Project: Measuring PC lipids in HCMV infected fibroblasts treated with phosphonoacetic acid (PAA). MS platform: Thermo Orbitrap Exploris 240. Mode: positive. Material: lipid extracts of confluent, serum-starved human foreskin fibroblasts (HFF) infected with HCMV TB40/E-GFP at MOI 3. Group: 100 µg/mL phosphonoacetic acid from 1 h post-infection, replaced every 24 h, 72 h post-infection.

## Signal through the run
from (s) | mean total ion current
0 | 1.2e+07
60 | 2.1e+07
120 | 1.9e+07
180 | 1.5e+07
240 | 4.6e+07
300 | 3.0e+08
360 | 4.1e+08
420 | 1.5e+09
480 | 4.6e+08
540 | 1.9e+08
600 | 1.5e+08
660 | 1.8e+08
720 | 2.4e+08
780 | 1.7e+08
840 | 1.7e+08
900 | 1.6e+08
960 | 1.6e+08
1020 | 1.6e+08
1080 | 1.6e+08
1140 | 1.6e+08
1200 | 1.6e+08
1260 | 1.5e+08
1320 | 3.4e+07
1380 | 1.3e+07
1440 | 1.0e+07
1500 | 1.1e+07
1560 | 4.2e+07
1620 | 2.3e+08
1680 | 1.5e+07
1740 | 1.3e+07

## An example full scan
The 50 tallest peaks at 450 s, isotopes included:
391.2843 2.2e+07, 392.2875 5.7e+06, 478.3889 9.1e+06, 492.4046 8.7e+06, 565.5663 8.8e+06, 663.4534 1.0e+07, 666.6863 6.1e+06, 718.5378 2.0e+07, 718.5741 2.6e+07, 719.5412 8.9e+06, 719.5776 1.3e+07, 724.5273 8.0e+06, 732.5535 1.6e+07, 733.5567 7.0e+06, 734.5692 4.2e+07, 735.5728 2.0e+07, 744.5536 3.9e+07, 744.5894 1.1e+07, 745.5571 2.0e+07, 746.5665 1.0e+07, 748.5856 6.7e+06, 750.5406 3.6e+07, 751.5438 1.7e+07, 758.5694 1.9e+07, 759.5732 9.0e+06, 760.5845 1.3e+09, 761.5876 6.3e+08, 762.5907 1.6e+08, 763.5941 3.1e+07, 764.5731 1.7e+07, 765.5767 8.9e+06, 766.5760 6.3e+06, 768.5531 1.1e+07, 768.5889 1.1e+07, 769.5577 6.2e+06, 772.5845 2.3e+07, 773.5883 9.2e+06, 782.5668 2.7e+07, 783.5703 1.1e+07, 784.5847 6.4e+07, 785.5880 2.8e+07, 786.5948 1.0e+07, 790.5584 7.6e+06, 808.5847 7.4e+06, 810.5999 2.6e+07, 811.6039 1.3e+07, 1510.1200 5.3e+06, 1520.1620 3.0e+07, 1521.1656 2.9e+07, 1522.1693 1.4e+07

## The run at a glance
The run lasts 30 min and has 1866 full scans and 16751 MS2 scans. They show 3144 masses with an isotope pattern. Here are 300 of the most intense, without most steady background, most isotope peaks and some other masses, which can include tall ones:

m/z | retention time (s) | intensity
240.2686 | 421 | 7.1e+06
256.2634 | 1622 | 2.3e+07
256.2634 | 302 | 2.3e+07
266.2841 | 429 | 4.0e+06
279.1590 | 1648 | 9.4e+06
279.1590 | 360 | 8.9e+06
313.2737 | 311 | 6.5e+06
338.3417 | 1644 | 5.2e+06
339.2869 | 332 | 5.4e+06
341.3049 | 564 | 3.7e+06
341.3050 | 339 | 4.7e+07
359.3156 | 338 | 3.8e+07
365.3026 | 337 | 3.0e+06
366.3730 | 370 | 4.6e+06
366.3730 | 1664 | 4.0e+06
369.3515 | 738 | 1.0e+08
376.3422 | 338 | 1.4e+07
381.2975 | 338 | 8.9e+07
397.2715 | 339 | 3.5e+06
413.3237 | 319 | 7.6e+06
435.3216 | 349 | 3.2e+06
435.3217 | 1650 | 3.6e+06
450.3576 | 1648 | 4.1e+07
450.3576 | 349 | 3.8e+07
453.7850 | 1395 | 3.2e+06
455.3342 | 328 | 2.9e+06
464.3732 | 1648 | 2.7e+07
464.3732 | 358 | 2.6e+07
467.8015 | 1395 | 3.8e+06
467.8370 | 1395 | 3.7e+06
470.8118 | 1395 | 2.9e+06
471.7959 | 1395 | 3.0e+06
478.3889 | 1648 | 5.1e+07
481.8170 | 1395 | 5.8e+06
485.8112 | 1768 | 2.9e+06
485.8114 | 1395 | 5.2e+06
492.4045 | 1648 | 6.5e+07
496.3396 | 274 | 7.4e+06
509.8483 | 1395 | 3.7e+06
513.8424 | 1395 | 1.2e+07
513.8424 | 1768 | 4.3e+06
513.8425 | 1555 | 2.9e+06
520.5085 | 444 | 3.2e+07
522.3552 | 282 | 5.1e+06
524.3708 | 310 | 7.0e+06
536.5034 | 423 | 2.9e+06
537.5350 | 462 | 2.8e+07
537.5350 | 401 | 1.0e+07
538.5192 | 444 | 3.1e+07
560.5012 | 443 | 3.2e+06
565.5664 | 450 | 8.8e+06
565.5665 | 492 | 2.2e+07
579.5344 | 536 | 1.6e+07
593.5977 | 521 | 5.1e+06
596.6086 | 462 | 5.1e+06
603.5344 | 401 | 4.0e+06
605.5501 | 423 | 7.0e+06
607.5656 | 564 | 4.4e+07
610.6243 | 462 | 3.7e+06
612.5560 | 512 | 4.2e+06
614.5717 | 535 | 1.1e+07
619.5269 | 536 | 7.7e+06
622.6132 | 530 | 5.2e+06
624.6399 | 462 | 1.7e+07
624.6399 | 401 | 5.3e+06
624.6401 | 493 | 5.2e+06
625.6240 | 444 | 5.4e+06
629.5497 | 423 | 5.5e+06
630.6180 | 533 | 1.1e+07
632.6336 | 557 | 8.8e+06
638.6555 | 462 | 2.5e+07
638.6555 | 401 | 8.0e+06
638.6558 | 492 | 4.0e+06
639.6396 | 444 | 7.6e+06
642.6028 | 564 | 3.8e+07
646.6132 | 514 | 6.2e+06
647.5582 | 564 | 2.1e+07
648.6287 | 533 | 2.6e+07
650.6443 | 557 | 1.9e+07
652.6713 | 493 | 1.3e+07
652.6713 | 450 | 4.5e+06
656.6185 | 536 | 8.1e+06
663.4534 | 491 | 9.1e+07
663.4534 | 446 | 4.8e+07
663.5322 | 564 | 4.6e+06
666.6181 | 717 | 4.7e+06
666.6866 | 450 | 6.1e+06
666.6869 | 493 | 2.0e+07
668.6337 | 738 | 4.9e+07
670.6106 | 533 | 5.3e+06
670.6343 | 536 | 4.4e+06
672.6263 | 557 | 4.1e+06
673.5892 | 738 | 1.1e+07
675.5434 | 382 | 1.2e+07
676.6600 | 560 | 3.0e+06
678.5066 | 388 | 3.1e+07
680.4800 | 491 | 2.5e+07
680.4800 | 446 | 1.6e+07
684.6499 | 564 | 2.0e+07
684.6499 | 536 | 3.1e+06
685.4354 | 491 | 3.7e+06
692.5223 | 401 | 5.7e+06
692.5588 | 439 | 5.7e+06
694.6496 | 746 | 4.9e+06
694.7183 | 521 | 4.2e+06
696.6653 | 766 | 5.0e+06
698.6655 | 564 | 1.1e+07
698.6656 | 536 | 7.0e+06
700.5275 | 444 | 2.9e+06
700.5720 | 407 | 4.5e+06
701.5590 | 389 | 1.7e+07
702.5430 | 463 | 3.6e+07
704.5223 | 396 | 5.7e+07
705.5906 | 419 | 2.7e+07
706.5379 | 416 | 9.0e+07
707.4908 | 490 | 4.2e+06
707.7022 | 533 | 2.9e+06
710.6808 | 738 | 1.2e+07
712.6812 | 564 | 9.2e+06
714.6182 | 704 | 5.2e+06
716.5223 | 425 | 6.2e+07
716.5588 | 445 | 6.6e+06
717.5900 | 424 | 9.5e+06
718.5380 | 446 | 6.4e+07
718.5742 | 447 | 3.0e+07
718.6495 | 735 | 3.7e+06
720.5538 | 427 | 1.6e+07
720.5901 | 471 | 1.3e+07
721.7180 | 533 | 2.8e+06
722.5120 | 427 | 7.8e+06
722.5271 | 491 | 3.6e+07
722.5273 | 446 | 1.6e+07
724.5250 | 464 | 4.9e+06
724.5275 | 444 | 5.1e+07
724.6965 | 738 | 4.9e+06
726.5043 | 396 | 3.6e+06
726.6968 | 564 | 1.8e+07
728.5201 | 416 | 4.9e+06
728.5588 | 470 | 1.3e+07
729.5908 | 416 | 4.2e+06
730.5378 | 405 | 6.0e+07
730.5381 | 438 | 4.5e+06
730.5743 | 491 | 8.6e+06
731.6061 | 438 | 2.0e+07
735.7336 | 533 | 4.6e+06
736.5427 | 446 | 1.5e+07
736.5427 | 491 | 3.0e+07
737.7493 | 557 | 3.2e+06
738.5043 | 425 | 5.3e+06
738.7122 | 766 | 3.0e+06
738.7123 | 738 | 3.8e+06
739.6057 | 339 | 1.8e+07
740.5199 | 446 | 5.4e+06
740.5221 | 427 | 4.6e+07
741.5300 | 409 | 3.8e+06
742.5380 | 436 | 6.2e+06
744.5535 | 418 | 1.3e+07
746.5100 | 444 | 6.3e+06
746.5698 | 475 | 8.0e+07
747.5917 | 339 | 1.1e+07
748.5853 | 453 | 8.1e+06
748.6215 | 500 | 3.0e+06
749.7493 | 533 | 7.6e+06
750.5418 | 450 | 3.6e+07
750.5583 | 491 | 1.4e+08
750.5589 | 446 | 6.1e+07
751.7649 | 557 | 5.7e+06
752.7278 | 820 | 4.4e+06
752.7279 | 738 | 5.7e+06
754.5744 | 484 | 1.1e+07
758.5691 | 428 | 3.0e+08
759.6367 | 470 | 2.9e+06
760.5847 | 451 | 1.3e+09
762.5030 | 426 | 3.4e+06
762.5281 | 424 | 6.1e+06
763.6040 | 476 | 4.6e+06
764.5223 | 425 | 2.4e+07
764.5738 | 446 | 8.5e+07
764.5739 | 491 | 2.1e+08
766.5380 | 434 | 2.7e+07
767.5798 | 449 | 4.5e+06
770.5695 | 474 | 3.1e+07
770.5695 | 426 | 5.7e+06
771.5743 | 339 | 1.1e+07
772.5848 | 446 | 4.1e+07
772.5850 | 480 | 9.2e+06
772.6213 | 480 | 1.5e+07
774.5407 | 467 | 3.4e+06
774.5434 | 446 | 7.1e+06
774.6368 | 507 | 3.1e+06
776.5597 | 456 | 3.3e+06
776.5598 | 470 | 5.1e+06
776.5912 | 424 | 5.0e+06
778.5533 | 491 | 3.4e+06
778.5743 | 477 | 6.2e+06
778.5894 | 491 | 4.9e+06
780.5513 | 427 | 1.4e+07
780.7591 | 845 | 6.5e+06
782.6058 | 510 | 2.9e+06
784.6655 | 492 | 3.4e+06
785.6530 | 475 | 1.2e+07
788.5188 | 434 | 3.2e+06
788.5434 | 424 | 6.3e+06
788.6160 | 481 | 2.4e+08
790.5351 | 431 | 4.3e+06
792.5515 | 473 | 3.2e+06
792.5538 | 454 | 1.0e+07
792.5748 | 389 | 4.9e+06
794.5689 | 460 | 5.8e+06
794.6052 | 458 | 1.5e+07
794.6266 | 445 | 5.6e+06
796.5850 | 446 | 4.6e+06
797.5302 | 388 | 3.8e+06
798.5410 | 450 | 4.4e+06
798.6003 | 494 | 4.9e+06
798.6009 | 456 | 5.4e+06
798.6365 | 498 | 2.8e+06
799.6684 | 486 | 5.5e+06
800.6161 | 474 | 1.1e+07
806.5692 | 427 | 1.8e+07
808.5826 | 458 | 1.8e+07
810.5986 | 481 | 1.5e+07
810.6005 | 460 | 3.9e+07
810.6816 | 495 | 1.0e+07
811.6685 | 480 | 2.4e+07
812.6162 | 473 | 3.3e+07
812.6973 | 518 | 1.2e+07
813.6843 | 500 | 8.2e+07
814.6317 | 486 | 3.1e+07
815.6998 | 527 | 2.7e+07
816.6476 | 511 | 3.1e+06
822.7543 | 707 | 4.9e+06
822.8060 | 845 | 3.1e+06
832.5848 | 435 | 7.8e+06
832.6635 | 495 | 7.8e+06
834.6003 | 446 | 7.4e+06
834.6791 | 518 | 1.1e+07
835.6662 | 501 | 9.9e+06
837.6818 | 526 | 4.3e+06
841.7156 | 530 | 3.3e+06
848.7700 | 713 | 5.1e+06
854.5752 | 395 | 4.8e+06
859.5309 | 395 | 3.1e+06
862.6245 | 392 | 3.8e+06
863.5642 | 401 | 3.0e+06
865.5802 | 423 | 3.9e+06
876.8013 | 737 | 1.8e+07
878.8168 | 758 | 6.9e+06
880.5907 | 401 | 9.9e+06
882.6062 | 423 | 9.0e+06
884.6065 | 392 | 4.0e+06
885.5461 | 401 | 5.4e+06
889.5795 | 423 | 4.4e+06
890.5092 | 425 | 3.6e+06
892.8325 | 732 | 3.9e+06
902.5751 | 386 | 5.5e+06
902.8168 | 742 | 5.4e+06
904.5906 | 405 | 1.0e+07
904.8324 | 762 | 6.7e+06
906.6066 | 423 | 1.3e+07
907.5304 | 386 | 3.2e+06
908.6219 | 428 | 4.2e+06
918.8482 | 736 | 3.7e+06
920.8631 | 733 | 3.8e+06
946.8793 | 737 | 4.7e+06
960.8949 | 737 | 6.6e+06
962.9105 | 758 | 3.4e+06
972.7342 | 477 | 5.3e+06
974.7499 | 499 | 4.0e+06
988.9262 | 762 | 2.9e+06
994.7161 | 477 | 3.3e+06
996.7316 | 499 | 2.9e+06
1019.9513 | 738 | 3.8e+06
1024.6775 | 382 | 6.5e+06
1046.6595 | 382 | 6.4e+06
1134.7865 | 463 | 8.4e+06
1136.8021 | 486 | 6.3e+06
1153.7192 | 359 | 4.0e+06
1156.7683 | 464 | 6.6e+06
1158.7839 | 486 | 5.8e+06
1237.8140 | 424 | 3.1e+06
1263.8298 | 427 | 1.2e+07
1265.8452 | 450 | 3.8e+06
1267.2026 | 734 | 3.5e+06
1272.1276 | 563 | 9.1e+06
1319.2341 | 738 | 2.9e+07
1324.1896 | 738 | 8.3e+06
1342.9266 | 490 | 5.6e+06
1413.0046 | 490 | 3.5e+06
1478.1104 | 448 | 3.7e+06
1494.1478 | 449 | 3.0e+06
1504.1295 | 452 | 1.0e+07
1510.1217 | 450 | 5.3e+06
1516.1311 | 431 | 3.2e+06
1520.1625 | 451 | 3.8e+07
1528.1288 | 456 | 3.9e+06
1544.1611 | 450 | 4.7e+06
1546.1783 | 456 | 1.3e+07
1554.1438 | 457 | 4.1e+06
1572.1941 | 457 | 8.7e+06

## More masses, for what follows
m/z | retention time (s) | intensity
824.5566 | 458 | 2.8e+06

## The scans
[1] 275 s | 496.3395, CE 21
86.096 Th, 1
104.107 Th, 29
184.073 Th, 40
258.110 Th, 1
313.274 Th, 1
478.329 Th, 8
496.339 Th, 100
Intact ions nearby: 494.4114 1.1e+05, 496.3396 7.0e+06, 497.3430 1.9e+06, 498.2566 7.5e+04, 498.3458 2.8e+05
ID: [M+H]+ of LPC 16:0, C24H50NO7P (rule-based lipid annotation).
Peak assignments: 496.339 C24H51NO7P+ precursor | 478.329 C24H49NO6P+ | 184.073 C5H15NO4P+ | 104.107 C5H14NO+

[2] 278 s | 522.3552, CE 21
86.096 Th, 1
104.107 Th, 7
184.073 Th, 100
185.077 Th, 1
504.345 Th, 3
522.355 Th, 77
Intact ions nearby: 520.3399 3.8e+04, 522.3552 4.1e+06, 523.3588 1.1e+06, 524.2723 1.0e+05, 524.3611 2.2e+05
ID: Lipid: LPC 18:1 (C26H52NO7P, [M+H]+).
Peak assignments: 522.355 C26H53NO7P+ precursor | 184.073 C5H15NO4P+ | 104.107 C5H14NO+

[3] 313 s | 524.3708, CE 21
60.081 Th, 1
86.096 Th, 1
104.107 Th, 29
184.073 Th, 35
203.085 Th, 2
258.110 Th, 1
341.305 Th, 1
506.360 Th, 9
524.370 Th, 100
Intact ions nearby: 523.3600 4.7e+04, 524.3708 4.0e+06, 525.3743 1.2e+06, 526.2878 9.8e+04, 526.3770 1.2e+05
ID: [M+H]+ of LPC 18:0, C26H54NO7P (rule-based lipid annotation).
Peak assignments: 524.370 C26H55NO7P+ precursor | 506.360 C26H53NO6P+ | 184.073 C5H15NO4P+ | 104.107 C5H14NO+

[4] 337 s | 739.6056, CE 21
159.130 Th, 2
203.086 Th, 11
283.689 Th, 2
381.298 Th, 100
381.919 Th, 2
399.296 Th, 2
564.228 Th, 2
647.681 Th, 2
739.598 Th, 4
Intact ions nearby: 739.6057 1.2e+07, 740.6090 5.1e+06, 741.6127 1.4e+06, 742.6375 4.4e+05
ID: A weak lead: MG 18:0, C21H42O4, [2M+Na]+. Another ion of the same compound would help confirm this.
Peak assignments: 739.598 C42H84NaO8+ precursor | 381.298 C21H42NaO4+

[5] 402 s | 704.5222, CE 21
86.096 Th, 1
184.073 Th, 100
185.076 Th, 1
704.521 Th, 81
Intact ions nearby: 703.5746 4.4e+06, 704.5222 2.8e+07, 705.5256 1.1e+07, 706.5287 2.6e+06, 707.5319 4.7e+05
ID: Lipid PC 30:1 (C38H74NO8P, [M+H]+); chains and positions are not fixed.
Peak assignments: 704.521 C38H75NO8P+ precursor | 184.073 C5H15NO4P+

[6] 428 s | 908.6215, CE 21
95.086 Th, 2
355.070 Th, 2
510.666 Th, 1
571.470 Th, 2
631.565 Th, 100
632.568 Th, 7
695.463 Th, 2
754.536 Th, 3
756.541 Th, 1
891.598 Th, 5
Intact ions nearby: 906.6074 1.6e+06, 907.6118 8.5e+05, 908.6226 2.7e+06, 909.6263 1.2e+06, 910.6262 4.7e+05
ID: Lipid: PI 38:2 (C47H87O13P, [M+NH4]+). Only the total of carbons and double bonds is known.
Peak assignments: 891.598 C47H88O13P+ | 631.565 C41H75O4+

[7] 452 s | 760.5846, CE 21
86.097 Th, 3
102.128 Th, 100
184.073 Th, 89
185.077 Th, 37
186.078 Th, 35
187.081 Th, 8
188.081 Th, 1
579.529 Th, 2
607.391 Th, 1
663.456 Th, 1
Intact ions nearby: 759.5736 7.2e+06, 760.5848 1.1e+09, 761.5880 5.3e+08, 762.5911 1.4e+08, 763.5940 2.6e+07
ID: Level 3: PC 34:1 | C42H82NO8P | [M+H]+.
Peak assignments: 184.073 C5H15NO4P+ | 102.128 C6H16N+

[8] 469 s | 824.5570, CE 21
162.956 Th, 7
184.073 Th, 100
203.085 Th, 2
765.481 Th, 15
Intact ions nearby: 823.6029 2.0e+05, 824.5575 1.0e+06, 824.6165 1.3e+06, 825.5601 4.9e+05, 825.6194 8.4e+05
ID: Lipid PC 36:2 (C44H84NO8P, [M+K]+); chains and positions are not fixed. Another ion of the same compound would help confirm this.
Peak assignments: 765.481 C41H75KO8P+ | 162.956 C2H5KO4P+

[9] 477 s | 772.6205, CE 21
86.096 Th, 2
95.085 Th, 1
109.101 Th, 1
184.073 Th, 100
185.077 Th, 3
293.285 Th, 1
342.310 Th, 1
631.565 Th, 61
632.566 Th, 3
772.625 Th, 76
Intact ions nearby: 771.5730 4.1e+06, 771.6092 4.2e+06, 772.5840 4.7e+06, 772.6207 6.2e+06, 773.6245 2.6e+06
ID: ether phosphatidylcholine; PC O-36:2; C44H86NO7P; [M+H]+.
Peak assignments: 772.625 C44H87NO7P+ precursor | 631.565 C41H75O4+ | 184.073 C5H15NO4P+

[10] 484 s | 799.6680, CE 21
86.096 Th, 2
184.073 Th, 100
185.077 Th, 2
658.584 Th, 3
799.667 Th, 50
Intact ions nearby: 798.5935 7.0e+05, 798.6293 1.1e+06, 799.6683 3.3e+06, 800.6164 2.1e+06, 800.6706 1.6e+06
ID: Lipid SM 41:2;O2 (C46H91N2O6P, [M+H]+); chains and positions are not fixed.
Peak assignments: 799.667 C46H92N2O6P+ precursor | 184.073 C5H15NO4P+

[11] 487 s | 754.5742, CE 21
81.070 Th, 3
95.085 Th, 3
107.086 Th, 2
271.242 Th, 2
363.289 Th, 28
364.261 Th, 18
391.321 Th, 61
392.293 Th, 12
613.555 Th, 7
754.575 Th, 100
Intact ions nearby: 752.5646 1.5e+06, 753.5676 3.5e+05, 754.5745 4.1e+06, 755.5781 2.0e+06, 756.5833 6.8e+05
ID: Lipid PE O-38:4 (C43H80NO7P, [M+H]+); chains and positions are not fixed.
Peak assignments: 754.575 C43H81NO7P+ precursor | 613.555 C41H73O3+ | 392.293 C20H43NO4P+ | 391.321 C25H43O3+ | 364.261 C18H39NO4P+ | 363.289 C23H39O3+ | 271.242 C20H31+ | 95.085 C7H11+ | 81.070 C6H9+

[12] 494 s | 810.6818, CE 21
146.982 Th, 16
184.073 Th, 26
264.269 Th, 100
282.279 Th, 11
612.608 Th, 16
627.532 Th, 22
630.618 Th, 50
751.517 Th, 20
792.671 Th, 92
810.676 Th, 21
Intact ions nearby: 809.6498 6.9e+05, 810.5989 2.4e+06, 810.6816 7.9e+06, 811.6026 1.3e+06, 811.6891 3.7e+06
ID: hexosylceramide; HexCer 18:1;O2/24:1; C48H91NO8; [M+H]+.
Peak assignments: 810.676 C48H92NO8+ precursor | 792.671 C48H90NO7+ | 630.618 C42H80NO2+ | 612.608 C42H78NO+ | 282.279 C18H36NO+ | 264.269 C18H34N+

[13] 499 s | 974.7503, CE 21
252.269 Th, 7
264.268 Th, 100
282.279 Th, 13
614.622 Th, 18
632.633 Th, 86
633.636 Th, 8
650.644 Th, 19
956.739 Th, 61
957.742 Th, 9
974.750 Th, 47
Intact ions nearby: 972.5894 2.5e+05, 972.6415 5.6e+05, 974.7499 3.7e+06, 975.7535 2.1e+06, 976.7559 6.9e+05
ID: C54H103NO13, seen as [M+H]+: Hex2Cer 18:1;O2/24:0. Class: dihexosylceramide.
Peak assignments: 974.750 C54H104NO13+ precursor | 632.633 C42H82NO2+ | 614.622 C42H80NO+ | 282.279 C18H36NO+ | 264.268 C18H34N+ | 252.269 C17H34N+

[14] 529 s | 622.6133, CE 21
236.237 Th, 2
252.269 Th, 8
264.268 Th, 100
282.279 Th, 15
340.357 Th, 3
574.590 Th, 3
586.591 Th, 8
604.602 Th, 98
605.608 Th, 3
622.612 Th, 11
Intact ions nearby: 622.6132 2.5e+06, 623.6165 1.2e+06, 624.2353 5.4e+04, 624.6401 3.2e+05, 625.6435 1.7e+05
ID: Cer 18:1;O2/22:0, C40H79NO3, [M+H]+; ceramide by its class-specific fragments.
Peak assignments: 622.612 C40H80NO3+ precursor | 604.602 C40H78NO2+ | 586.591 C40H76NO+ | 282.279 C18H36NO+ | 264.268 C18H34N+ | 252.269 C17H34N+

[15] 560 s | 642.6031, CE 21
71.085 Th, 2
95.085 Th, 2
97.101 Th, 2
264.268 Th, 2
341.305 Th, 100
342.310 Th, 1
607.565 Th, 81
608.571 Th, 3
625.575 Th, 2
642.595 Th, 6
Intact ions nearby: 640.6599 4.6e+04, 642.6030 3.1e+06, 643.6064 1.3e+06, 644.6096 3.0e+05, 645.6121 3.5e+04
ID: DG 18:0_18:0, C39H76O5, [M+NH4]+; diacylglycerol by its class-specific fragments.
Peak assignments: 642.595 C39H80NO5+ precursor | 607.565 C39H75O4+ | 341.305 C21H41O3+

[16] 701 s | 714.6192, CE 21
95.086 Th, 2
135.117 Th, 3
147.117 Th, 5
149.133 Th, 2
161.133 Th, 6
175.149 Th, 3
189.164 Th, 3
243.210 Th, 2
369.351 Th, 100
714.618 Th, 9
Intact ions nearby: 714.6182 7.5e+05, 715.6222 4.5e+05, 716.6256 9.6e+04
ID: Fragments are those of a cholesteryl ester. Mass fits CE 22:6, C49H76O2, as [M+NH4]+.
Peak assignments: 714.618 C49H80NO2+ precursor | 369.351 C27H45+ | 161.133 C12H17+ | 147.117 C11H15+

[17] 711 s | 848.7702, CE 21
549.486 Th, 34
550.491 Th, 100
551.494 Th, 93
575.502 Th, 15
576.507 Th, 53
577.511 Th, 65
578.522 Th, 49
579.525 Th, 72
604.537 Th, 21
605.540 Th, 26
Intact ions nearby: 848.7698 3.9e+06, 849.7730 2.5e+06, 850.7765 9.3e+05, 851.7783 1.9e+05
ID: [M+NH4]+ of TG 50:2, C53H98O6 (rule-based lipid annotation).
Peak assignments: 575.502 C37H67O4+ | 549.486 C35H65O4+

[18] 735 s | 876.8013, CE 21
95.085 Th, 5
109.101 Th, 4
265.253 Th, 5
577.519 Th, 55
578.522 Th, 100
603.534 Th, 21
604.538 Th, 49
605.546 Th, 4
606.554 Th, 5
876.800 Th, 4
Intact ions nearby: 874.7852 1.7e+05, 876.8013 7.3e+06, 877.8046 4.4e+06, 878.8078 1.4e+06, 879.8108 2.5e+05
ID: Level 3: TG 52:2 | C55H102O6 | [M+NH4]+. Only the total of carbons and double bonds is known.
Peak assignments: 876.800 C55H106NO6+ precursor | 603.534 C39H71O4+ | 577.519 C37H69O4+ | 265.253 C18H33O+ | 95.085 C7H11+

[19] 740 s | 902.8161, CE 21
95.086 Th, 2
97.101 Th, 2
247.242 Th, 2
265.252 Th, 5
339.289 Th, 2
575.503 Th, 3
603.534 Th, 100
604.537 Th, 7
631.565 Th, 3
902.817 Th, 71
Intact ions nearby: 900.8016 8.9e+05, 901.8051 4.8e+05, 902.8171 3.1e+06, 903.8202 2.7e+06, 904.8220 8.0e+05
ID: Lipid: TG 54:3 (C57H104O6, [M+NH4]+).
Peak assignments: 902.817 C57H108NO6+ precursor | 603.534 C39H71O4+ | 265.252 C18H33O+

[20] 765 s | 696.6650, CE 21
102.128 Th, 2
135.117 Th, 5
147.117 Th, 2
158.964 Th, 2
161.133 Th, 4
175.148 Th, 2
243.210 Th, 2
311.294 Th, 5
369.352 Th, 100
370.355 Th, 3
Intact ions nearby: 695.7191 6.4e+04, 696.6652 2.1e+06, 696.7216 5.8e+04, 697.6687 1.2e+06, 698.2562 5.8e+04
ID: CE 20:1, C47H82O2, [M+NH4]+; cholesteryl ester by its class-specific fragments. The chain is known only by its carbons and double bonds.
Peak assignments: 369.352 C27H45+ | 311.294 C20H39O2+ | 161.133 C12H17+ | 135.117 C10H15+

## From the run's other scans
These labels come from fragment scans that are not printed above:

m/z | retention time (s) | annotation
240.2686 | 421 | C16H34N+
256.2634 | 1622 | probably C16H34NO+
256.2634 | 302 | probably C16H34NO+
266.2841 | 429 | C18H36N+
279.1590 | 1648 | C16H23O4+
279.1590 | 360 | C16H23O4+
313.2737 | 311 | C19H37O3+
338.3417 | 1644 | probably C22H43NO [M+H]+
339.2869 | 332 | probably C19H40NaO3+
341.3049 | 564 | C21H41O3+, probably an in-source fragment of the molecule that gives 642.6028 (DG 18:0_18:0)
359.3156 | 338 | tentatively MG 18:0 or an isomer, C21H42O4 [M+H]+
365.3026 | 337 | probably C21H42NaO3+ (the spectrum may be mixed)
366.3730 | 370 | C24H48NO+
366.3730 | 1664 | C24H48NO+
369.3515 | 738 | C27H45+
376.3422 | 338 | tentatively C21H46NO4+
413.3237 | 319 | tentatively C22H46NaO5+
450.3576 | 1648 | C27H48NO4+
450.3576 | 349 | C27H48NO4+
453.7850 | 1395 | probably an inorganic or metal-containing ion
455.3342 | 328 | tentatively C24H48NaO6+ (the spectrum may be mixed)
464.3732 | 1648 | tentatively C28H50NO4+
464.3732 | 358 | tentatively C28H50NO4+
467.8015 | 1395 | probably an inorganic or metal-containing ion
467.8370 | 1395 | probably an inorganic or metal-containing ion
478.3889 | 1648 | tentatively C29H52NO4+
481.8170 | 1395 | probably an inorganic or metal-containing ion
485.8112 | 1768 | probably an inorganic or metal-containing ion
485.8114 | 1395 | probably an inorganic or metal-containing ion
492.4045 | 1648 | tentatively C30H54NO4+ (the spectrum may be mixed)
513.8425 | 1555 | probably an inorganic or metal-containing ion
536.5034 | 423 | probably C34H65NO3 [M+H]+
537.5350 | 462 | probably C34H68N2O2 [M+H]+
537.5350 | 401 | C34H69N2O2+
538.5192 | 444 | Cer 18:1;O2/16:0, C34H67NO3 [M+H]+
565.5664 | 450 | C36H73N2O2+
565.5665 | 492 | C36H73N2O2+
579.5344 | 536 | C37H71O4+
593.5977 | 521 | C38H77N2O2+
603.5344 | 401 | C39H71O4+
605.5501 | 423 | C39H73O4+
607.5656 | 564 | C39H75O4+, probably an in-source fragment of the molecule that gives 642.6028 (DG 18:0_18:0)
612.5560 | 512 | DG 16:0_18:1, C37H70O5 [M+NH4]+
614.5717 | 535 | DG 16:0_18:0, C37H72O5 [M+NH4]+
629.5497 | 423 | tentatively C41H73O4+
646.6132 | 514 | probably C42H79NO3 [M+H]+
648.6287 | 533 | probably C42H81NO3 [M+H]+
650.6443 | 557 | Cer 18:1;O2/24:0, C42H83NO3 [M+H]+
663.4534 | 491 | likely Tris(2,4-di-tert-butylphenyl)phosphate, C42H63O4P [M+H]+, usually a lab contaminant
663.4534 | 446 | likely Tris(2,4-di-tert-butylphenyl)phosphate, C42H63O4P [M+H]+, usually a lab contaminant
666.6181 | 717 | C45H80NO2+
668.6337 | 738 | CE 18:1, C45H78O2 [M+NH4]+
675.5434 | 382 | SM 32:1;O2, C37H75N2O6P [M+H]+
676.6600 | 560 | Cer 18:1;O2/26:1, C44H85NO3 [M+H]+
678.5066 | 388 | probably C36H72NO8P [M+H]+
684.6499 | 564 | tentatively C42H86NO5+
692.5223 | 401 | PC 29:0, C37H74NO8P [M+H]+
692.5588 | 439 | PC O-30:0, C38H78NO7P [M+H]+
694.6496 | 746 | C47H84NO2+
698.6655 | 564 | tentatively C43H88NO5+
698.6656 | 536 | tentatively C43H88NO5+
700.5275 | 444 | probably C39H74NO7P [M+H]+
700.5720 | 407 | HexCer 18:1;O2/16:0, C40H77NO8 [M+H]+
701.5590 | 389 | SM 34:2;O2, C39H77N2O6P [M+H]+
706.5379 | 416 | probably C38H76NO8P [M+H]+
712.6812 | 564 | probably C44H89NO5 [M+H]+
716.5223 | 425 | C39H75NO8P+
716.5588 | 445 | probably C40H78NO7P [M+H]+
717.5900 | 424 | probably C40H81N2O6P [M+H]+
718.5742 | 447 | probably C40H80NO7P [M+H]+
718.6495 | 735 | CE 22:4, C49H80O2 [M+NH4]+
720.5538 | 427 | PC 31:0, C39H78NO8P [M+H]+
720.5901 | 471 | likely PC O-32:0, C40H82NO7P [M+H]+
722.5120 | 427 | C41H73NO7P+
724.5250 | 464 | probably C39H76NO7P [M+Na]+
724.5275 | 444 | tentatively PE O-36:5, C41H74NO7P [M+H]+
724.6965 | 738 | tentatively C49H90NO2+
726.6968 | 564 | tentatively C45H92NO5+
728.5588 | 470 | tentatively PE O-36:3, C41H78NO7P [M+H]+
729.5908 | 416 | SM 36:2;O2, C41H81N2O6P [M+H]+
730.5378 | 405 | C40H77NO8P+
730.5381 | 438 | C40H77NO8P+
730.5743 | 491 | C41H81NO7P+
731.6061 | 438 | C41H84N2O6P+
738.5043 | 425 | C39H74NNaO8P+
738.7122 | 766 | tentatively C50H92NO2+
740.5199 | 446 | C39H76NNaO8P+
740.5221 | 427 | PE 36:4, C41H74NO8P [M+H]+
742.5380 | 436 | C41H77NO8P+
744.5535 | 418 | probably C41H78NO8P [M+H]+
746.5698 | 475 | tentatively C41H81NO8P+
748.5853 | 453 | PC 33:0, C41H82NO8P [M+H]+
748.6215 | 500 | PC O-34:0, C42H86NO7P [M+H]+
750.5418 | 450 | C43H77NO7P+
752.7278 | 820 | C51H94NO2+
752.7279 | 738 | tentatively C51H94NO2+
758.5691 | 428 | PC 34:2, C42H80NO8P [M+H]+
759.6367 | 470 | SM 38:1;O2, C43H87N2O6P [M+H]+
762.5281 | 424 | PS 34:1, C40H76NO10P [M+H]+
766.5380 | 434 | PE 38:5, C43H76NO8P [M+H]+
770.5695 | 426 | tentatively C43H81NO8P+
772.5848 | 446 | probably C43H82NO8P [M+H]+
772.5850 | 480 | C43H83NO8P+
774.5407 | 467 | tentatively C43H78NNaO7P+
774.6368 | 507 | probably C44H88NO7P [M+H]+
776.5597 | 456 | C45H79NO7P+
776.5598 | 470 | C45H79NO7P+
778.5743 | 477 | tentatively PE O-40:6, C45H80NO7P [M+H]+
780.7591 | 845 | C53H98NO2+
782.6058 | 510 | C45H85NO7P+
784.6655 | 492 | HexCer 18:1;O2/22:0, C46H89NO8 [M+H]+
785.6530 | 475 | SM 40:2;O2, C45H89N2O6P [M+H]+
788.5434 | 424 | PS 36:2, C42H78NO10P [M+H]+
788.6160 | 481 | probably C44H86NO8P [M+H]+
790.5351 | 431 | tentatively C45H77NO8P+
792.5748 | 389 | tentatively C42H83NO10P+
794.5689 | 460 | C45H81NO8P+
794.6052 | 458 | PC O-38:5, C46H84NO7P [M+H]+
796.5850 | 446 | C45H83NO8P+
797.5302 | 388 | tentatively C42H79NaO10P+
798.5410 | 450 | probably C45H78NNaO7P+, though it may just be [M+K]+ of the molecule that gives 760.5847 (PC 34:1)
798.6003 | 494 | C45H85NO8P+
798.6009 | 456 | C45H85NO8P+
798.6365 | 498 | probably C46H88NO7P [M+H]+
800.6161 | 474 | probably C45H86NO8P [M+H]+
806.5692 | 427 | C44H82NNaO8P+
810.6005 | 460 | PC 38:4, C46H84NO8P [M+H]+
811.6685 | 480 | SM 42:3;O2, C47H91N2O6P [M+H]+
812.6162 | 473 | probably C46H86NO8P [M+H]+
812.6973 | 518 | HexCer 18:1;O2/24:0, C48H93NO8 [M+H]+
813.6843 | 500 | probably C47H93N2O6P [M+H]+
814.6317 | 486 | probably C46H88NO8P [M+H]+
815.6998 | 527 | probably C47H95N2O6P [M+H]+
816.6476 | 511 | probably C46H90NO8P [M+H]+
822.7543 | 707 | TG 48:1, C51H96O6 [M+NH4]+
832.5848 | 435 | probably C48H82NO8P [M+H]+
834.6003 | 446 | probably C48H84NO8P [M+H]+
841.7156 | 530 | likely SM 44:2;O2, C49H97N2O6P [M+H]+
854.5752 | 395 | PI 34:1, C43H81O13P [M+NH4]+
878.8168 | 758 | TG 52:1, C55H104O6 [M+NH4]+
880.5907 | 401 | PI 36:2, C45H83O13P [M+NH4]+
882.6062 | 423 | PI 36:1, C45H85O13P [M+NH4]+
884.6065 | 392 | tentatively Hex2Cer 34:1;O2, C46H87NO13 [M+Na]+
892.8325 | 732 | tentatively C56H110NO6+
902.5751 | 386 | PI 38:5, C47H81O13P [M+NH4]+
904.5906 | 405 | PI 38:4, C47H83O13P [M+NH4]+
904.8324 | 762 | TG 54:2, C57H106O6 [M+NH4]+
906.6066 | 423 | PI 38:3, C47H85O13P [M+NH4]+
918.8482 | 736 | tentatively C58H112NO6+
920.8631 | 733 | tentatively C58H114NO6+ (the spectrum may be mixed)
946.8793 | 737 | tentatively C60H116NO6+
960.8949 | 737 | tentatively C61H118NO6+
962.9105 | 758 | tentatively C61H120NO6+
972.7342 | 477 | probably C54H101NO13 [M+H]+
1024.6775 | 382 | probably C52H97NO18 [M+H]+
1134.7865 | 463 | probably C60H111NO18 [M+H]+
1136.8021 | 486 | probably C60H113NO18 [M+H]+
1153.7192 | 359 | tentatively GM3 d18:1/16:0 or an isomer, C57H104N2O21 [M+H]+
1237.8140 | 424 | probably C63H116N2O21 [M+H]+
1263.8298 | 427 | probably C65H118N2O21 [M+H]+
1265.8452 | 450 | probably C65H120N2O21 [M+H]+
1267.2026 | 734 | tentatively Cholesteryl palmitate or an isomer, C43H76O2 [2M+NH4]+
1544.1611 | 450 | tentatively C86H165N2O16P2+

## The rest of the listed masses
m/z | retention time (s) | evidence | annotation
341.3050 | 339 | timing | probably [M+H-H2O]+ of the molecule that gives 359.3156 (tentatively MG 18:0 or an isomer)
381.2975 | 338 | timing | probably [M+Na]+ of the molecule that gives 359.3156 (tentatively MG 18:0 or an isomer)
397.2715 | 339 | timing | probably [M+K]+ of the molecule that gives 359.3156 (tentatively MG 18:0 or an isomer)
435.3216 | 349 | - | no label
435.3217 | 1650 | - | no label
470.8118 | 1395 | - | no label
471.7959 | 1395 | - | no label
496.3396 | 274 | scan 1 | LPC 16:0, C24H50NO7P [M+H]+
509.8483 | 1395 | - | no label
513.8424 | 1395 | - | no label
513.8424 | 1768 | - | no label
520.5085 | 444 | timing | probably [M+H-H2O]+ of the molecule that gives 538.5192 (Cer 18:1;O2/16:0)
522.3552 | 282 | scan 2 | LPC 18:1, C26H52NO7P [M+H]+
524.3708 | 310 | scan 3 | LPC 18:0, C26H54NO7P [M+H]+
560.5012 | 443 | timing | probably [M+Na]+ of the molecule that gives 538.5192 (Cer 18:1;O2/16:0)
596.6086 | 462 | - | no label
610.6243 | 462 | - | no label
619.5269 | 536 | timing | probably [M+Na]+ of the molecule that gives 614.5717 (DG 16:0_18:0)
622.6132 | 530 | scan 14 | Cer 18:1;O2/22:0, C40H79NO3 [M+H]+
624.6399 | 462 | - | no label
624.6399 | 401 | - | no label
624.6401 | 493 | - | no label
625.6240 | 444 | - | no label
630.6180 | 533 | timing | probably [M+H-H2O]+ of the molecule that gives 648.6287 (C42H81NO3)
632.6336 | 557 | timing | probably [M+H-H2O]+ of the molecule that gives 650.6443 (Cer 18:1;O2/24:0)
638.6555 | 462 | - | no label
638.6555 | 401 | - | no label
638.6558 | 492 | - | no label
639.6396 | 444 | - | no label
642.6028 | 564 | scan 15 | DG 18:0_18:0, C39H76O5 [M+NH4]+
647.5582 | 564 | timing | probably [M+Na]+ of the molecule that gives 642.6028 (DG 18:0_18:0)
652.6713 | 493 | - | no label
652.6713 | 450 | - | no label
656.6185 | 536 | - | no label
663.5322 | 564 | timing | probably [M+K]+ of the molecule that gives 642.6028 (DG 18:0_18:0)
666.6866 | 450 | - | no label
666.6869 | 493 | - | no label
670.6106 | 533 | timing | probably [M+Na]+ of the molecule that gives 648.6287 (C42H81NO3)
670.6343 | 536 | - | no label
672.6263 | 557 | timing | probably [M+Na]+ of the molecule that gives 650.6443 (Cer 18:1;O2/24:0)
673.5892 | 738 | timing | probably [M+Na]+ of the molecule that gives 668.6337 (CE 18:1)
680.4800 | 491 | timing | probably [M+NH4]+ of the molecule that gives 663.4534 (likely Tris(2,4-di-tert-butylphenyl)phosphate), usually a lab contaminant
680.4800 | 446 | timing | probably [M+NH4]+ of the molecule that gives 663.4534 (likely Tris(2,4-di-tert-butylphenyl)phosphate), usually a lab contaminant
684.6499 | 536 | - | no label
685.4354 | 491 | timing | probably [M+Na]+ of the molecule that gives 663.4534 (likely Tris(2,4-di-tert-butylphenyl)phosphate), usually a lab contaminant
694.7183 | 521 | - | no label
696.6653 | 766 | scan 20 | CE 20:1, C47H82O2 [M+NH4]+
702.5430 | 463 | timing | probably [M+H]+ of the molecule that gives 724.5250 (C39H76NO7P)
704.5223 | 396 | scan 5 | PC 30:1, C38H74NO8P [M+H]+
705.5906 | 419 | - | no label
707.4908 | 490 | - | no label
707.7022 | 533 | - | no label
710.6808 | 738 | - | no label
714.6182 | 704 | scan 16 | CE 22:6, C49H76O2 [M+NH4]+
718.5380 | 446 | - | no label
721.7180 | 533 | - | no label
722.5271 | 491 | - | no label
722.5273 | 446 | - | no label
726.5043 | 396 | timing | probably [M+Na]+ of the molecule that gives 704.5223 (PC 30:1)
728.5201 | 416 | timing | probably [M+Na]+ of the molecule that gives 706.5379 (C38H76NO8P)
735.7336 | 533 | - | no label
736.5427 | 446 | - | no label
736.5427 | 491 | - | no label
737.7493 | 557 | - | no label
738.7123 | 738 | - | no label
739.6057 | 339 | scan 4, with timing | probably [2M+Na]+ of the molecule that gives 359.3156 (tentatively MG 18:0 or an isomer)
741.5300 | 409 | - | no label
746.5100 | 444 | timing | probably [M+Na]+ of the molecule that gives 724.5275 (tentatively PE O-36:5)
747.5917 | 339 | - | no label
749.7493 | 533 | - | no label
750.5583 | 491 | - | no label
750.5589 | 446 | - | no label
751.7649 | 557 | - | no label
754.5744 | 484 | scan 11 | PE O-38:4, C43H80NO7P [M+H]+
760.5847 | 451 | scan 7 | PC 34:1, C42H82NO8P [M+H]+
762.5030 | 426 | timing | probably [M+Na]+ of the molecule that gives 740.5221 (PE 36:4)
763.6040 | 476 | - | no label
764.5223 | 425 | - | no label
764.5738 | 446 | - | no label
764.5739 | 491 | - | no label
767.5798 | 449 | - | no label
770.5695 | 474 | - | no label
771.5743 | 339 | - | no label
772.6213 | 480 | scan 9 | PC O-36:2, C44H86NO7P [M+H]+
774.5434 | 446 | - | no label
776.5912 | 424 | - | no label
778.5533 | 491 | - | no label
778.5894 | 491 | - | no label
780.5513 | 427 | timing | probably [M+Na]+ of the molecule that gives 758.5691 (PC 34:2)
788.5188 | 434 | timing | probably [M+Na]+ of the molecule that gives 766.5380 (PE 38:5)
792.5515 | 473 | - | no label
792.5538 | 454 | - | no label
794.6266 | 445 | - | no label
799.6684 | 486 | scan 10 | SM 41:2;O2, C46H91N2O6P [M+H]+
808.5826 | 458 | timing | probably [M+Na]+ of the molecule that gives 824.5566 (likely PC 36:2)
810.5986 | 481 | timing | probably [M+Na]+ of the molecule that gives 788.6160 (C44H86NO8P)
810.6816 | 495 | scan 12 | HexCer 18:1;O2/24:1, C48H91NO8 [M+H]+
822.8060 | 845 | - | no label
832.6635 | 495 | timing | probably [M+Na]+ of the molecule that gives 810.6816 (HexCer 18:1;O2/24:1)
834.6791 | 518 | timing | probably [M+Na]+ of the molecule that gives 812.6973 (HexCer 18:1;O2/24:0)
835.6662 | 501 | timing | probably [M+Na]+ of the molecule that gives 813.6843 (C47H93N2O6P)
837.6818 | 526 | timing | probably [M+Na]+ of the molecule that gives 815.6998 (C47H95N2O6P)
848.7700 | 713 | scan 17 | TG 50:2, C53H98O6 [M+NH4]+
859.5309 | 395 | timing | probably [M+Na]+ of the molecule that gives 854.5752 (PI 34:1)
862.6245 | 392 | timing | probably [M+H]+ of the molecule that gives 884.6065 (tentatively Hex2Cer 34:1;O2)
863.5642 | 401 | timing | probably [M+H]+ of the molecule that gives 880.5907 (PI 36:2)
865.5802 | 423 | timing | probably [M+H]+ of the molecule that gives 882.6062 (PI 36:1)
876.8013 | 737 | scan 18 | TG 52:2, C55H102O6 [M+NH4]+
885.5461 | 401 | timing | probably [M+Na]+ of the molecule that gives 880.5907 (PI 36:2)
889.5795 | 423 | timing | probably [M+H]+ of the molecule that gives 906.6066 (PI 38:3)
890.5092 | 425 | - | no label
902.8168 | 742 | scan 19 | TG 54:3, C57H104O6 [M+NH4]+
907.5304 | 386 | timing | probably [M+Na]+ of the molecule that gives 902.5751 (PI 38:5)
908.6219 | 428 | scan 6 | PI 38:2, C47H87O13P [M+NH4]+
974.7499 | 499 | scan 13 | putatively Hex2Cer 18:1;O2/24:0, C54H103NO13 [M+H]+
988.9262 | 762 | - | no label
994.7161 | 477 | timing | probably [M+Na]+ of the molecule that gives 972.7342 (C54H101NO13)
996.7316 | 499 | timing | probably [M+Na]+ of the molecule that gives 974.7499 (putatively Hex2Cer 18:1;O2/24:0)
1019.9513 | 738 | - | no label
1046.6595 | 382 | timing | probably [M+Na]+ of the molecule that gives 1024.6775 (C52H97NO18)
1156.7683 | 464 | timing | probably [M+Na]+ of the molecule that gives 1134.7865 (C60H111NO18)
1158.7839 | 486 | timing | probably [M+Na]+ of the molecule that gives 1136.8021 (C60H113NO18)
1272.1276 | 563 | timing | probably [2M+Na]+ of the molecule that gives 642.6028 (DG 18:0_18:0)
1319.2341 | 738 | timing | probably [2M+NH4]+ of the molecule that gives 668.6337 (CE 18:1)
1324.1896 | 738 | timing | probably [2M+Na]+ of the molecule that gives 668.6337 (CE 18:1)
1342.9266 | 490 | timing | probably [2M+NH4]+ of the molecule that gives 663.4534 (likely Tris(2,4-di-tert-butylphenyl)phosphate), usually a lab contaminant
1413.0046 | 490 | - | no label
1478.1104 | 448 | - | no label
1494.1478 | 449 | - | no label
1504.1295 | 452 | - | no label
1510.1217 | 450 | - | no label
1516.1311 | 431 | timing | probably [2M+H]+ of the molecule that gives 758.5691 (PC 34:2)
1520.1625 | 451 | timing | probably [2M+H]+ of the molecule that gives 760.5847 (PC 34:1)
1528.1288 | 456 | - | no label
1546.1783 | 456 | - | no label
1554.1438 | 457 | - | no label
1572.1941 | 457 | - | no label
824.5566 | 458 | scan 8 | likely PC 36:2, C44H84NO8P [M+K]+

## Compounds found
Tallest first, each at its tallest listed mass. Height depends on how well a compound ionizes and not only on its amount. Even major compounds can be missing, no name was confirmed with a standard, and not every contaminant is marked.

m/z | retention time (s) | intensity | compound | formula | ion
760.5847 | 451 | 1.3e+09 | PC 34:1 | C42H82NO8P | [M+H]+
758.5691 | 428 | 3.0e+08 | PC 34:2 | C42H80NO8P | [M+H]+
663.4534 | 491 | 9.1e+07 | likely Tris(2,4-di-tert-butylphenyl)phosphate, usually a lab contaminant | C42H63O4P | [M+H]+
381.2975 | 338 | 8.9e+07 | tentatively MG 18:0 or an isomer | C21H42O4 | probably [M+Na]+
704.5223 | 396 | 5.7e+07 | PC 30:1 | C38H74NO8P | [M+H]+
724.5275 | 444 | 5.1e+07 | tentatively PE O-36:5 | C41H74NO7P | [M+H]+
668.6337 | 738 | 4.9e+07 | CE 18:1 | C45H78O2 | [M+NH4]+
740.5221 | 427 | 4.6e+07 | PE 36:4 | C41H74NO8P | [M+H]+
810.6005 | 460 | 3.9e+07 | PC 38:4 | C46H84NO8P | [M+H]+
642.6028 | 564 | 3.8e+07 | DG 18:0_18:0 | C39H76O5 | [M+NH4]+
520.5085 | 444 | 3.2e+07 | Cer 18:1;O2/16:0 | C34H67NO3 | probably [M+H-H2O]+
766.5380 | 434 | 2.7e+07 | PE 38:5 | C43H76NO8P | [M+H]+
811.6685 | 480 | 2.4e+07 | SM 42:3;O2 | C47H91N2O6P | [M+H]+
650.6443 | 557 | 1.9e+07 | Cer 18:1;O2/24:0 | C42H83NO3 | [M+H]+
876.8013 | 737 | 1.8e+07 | TG 52:2 | C55H102O6 | [M+NH4]+
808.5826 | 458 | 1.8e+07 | likely PC 36:2 | C44H84NO8P | probably [M+Na]+
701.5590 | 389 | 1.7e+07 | SM 34:2;O2 | C39H77N2O6P | [M+H]+
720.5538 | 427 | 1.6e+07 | PC 31:0 | C39H78NO8P | [M+H]+
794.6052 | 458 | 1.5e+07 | PC O-38:5 | C46H84NO7P | [M+H]+
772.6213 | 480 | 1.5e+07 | PC O-36:2 | C44H86NO7P | [M+H]+
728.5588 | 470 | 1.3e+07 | tentatively PE O-36:3 | C41H78NO7P | [M+H]+
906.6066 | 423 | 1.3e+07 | PI 38:3 | C47H85O13P | [M+NH4]+
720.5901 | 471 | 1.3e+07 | likely PC O-32:0 | C40H82NO7P | [M+H]+
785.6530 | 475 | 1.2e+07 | SM 40:2;O2 | C45H89N2O6P | [M+H]+
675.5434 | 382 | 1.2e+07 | SM 32:1;O2 | C37H75N2O6P | [M+H]+
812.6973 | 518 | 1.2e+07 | HexCer 18:1;O2/24:0 | C48H93NO8 | [M+H]+
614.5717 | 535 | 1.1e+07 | DG 16:0_18:0 | C37H72O5 | [M+NH4]+
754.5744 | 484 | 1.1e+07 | PE O-38:4 | C43H80NO7P | [M+H]+
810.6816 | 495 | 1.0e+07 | HexCer 18:1;O2/24:1 | C48H91NO8 | [M+H]+
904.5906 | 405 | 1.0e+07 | PI 38:4 | C47H83O13P | [M+NH4]+
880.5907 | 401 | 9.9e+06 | PI 36:2 | C45H83O13P | [M+NH4]+
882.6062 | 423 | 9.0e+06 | PI 36:1 | C45H85O13P | [M+NH4]+
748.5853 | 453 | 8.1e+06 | PC 33:0 | C41H82NO8P | [M+H]+
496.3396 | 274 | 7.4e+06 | LPC 16:0 | C24H50NO7P | [M+H]+
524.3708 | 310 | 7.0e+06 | LPC 18:0 | C26H54NO7P | [M+H]+
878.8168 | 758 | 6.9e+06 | TG 52:1 | C55H104O6 | [M+NH4]+
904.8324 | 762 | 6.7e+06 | TG 54:2 | C57H106O6 | [M+NH4]+
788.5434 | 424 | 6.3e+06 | PS 36:2 | C42H78NO10P | [M+H]+
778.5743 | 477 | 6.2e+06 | tentatively PE O-40:6 | C45H80NO7P | [M+H]+
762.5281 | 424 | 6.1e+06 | PS 34:1 | C40H76NO10P | [M+H]+
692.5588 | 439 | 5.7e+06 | PC O-30:0 | C38H78NO7P | [M+H]+
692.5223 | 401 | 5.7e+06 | PC 29:0 | C37H74NO8P | [M+H]+
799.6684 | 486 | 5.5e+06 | SM 41:2;O2 | C46H91N2O6P | [M+H]+
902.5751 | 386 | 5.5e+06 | PI 38:5 | C47H81O13P | [M+NH4]+
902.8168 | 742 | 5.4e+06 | TG 54:3 | C57H104O6 | [M+NH4]+
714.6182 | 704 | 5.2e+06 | CE 22:6 | C49H76O2 | [M+NH4]+
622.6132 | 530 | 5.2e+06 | Cer 18:1;O2/22:0 | C40H79NO3 | [M+H]+
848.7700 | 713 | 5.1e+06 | TG 50:2 | C53H98O6 | [M+NH4]+
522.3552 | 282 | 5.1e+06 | LPC 18:1 | C26H52NO7P | [M+H]+
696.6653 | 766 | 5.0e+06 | CE 20:1 | C47H82O2 | [M+NH4]+
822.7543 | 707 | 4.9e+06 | TG 48:1 | C51H96O6 | [M+NH4]+
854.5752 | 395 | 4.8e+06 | PI 34:1 | C43H81O13P | [M+NH4]+
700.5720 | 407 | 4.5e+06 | HexCer 18:1;O2/16:0 | C40H77NO8 | [M+H]+
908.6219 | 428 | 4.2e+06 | PI 38:2 | C47H87O13P | [M+NH4]+
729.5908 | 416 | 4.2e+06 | SM 36:2;O2 | C41H81N2O6P | [M+H]+
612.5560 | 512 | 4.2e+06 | DG 16:0_18:1 | C37H70O5 | [M+NH4]+
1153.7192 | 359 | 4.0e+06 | tentatively GM3 d18:1/16:0 or an isomer | C57H104N2O21 | [M+H]+
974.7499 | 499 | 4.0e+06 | putatively Hex2Cer 18:1;O2/24:0 | C54H103NO13 | [M+H]+
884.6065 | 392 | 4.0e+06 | tentatively Hex2Cer 34:1;O2 | C46H87NO13 | [M+Na]+
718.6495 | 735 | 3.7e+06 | CE 22:4 | C49H80O2 | [M+NH4]+
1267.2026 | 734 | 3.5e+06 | tentatively Cholesteryl palmitate or an isomer | C43H76O2 | [2M+NH4]+
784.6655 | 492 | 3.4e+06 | HexCer 18:1;O2/22:0 | C46H89NO8 | [M+H]+
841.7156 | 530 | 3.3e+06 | likely SM 44:2;O2 | C49H97N2O6P | [M+H]+
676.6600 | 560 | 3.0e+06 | Cer 18:1;O2/26:1 | C44H85NO3 | [M+H]+
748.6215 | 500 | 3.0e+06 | PC O-34:0 | C42H86NO7P | [M+H]+
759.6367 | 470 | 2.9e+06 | SM 38:1;O2 | C43H87N2O6P | [M+H]+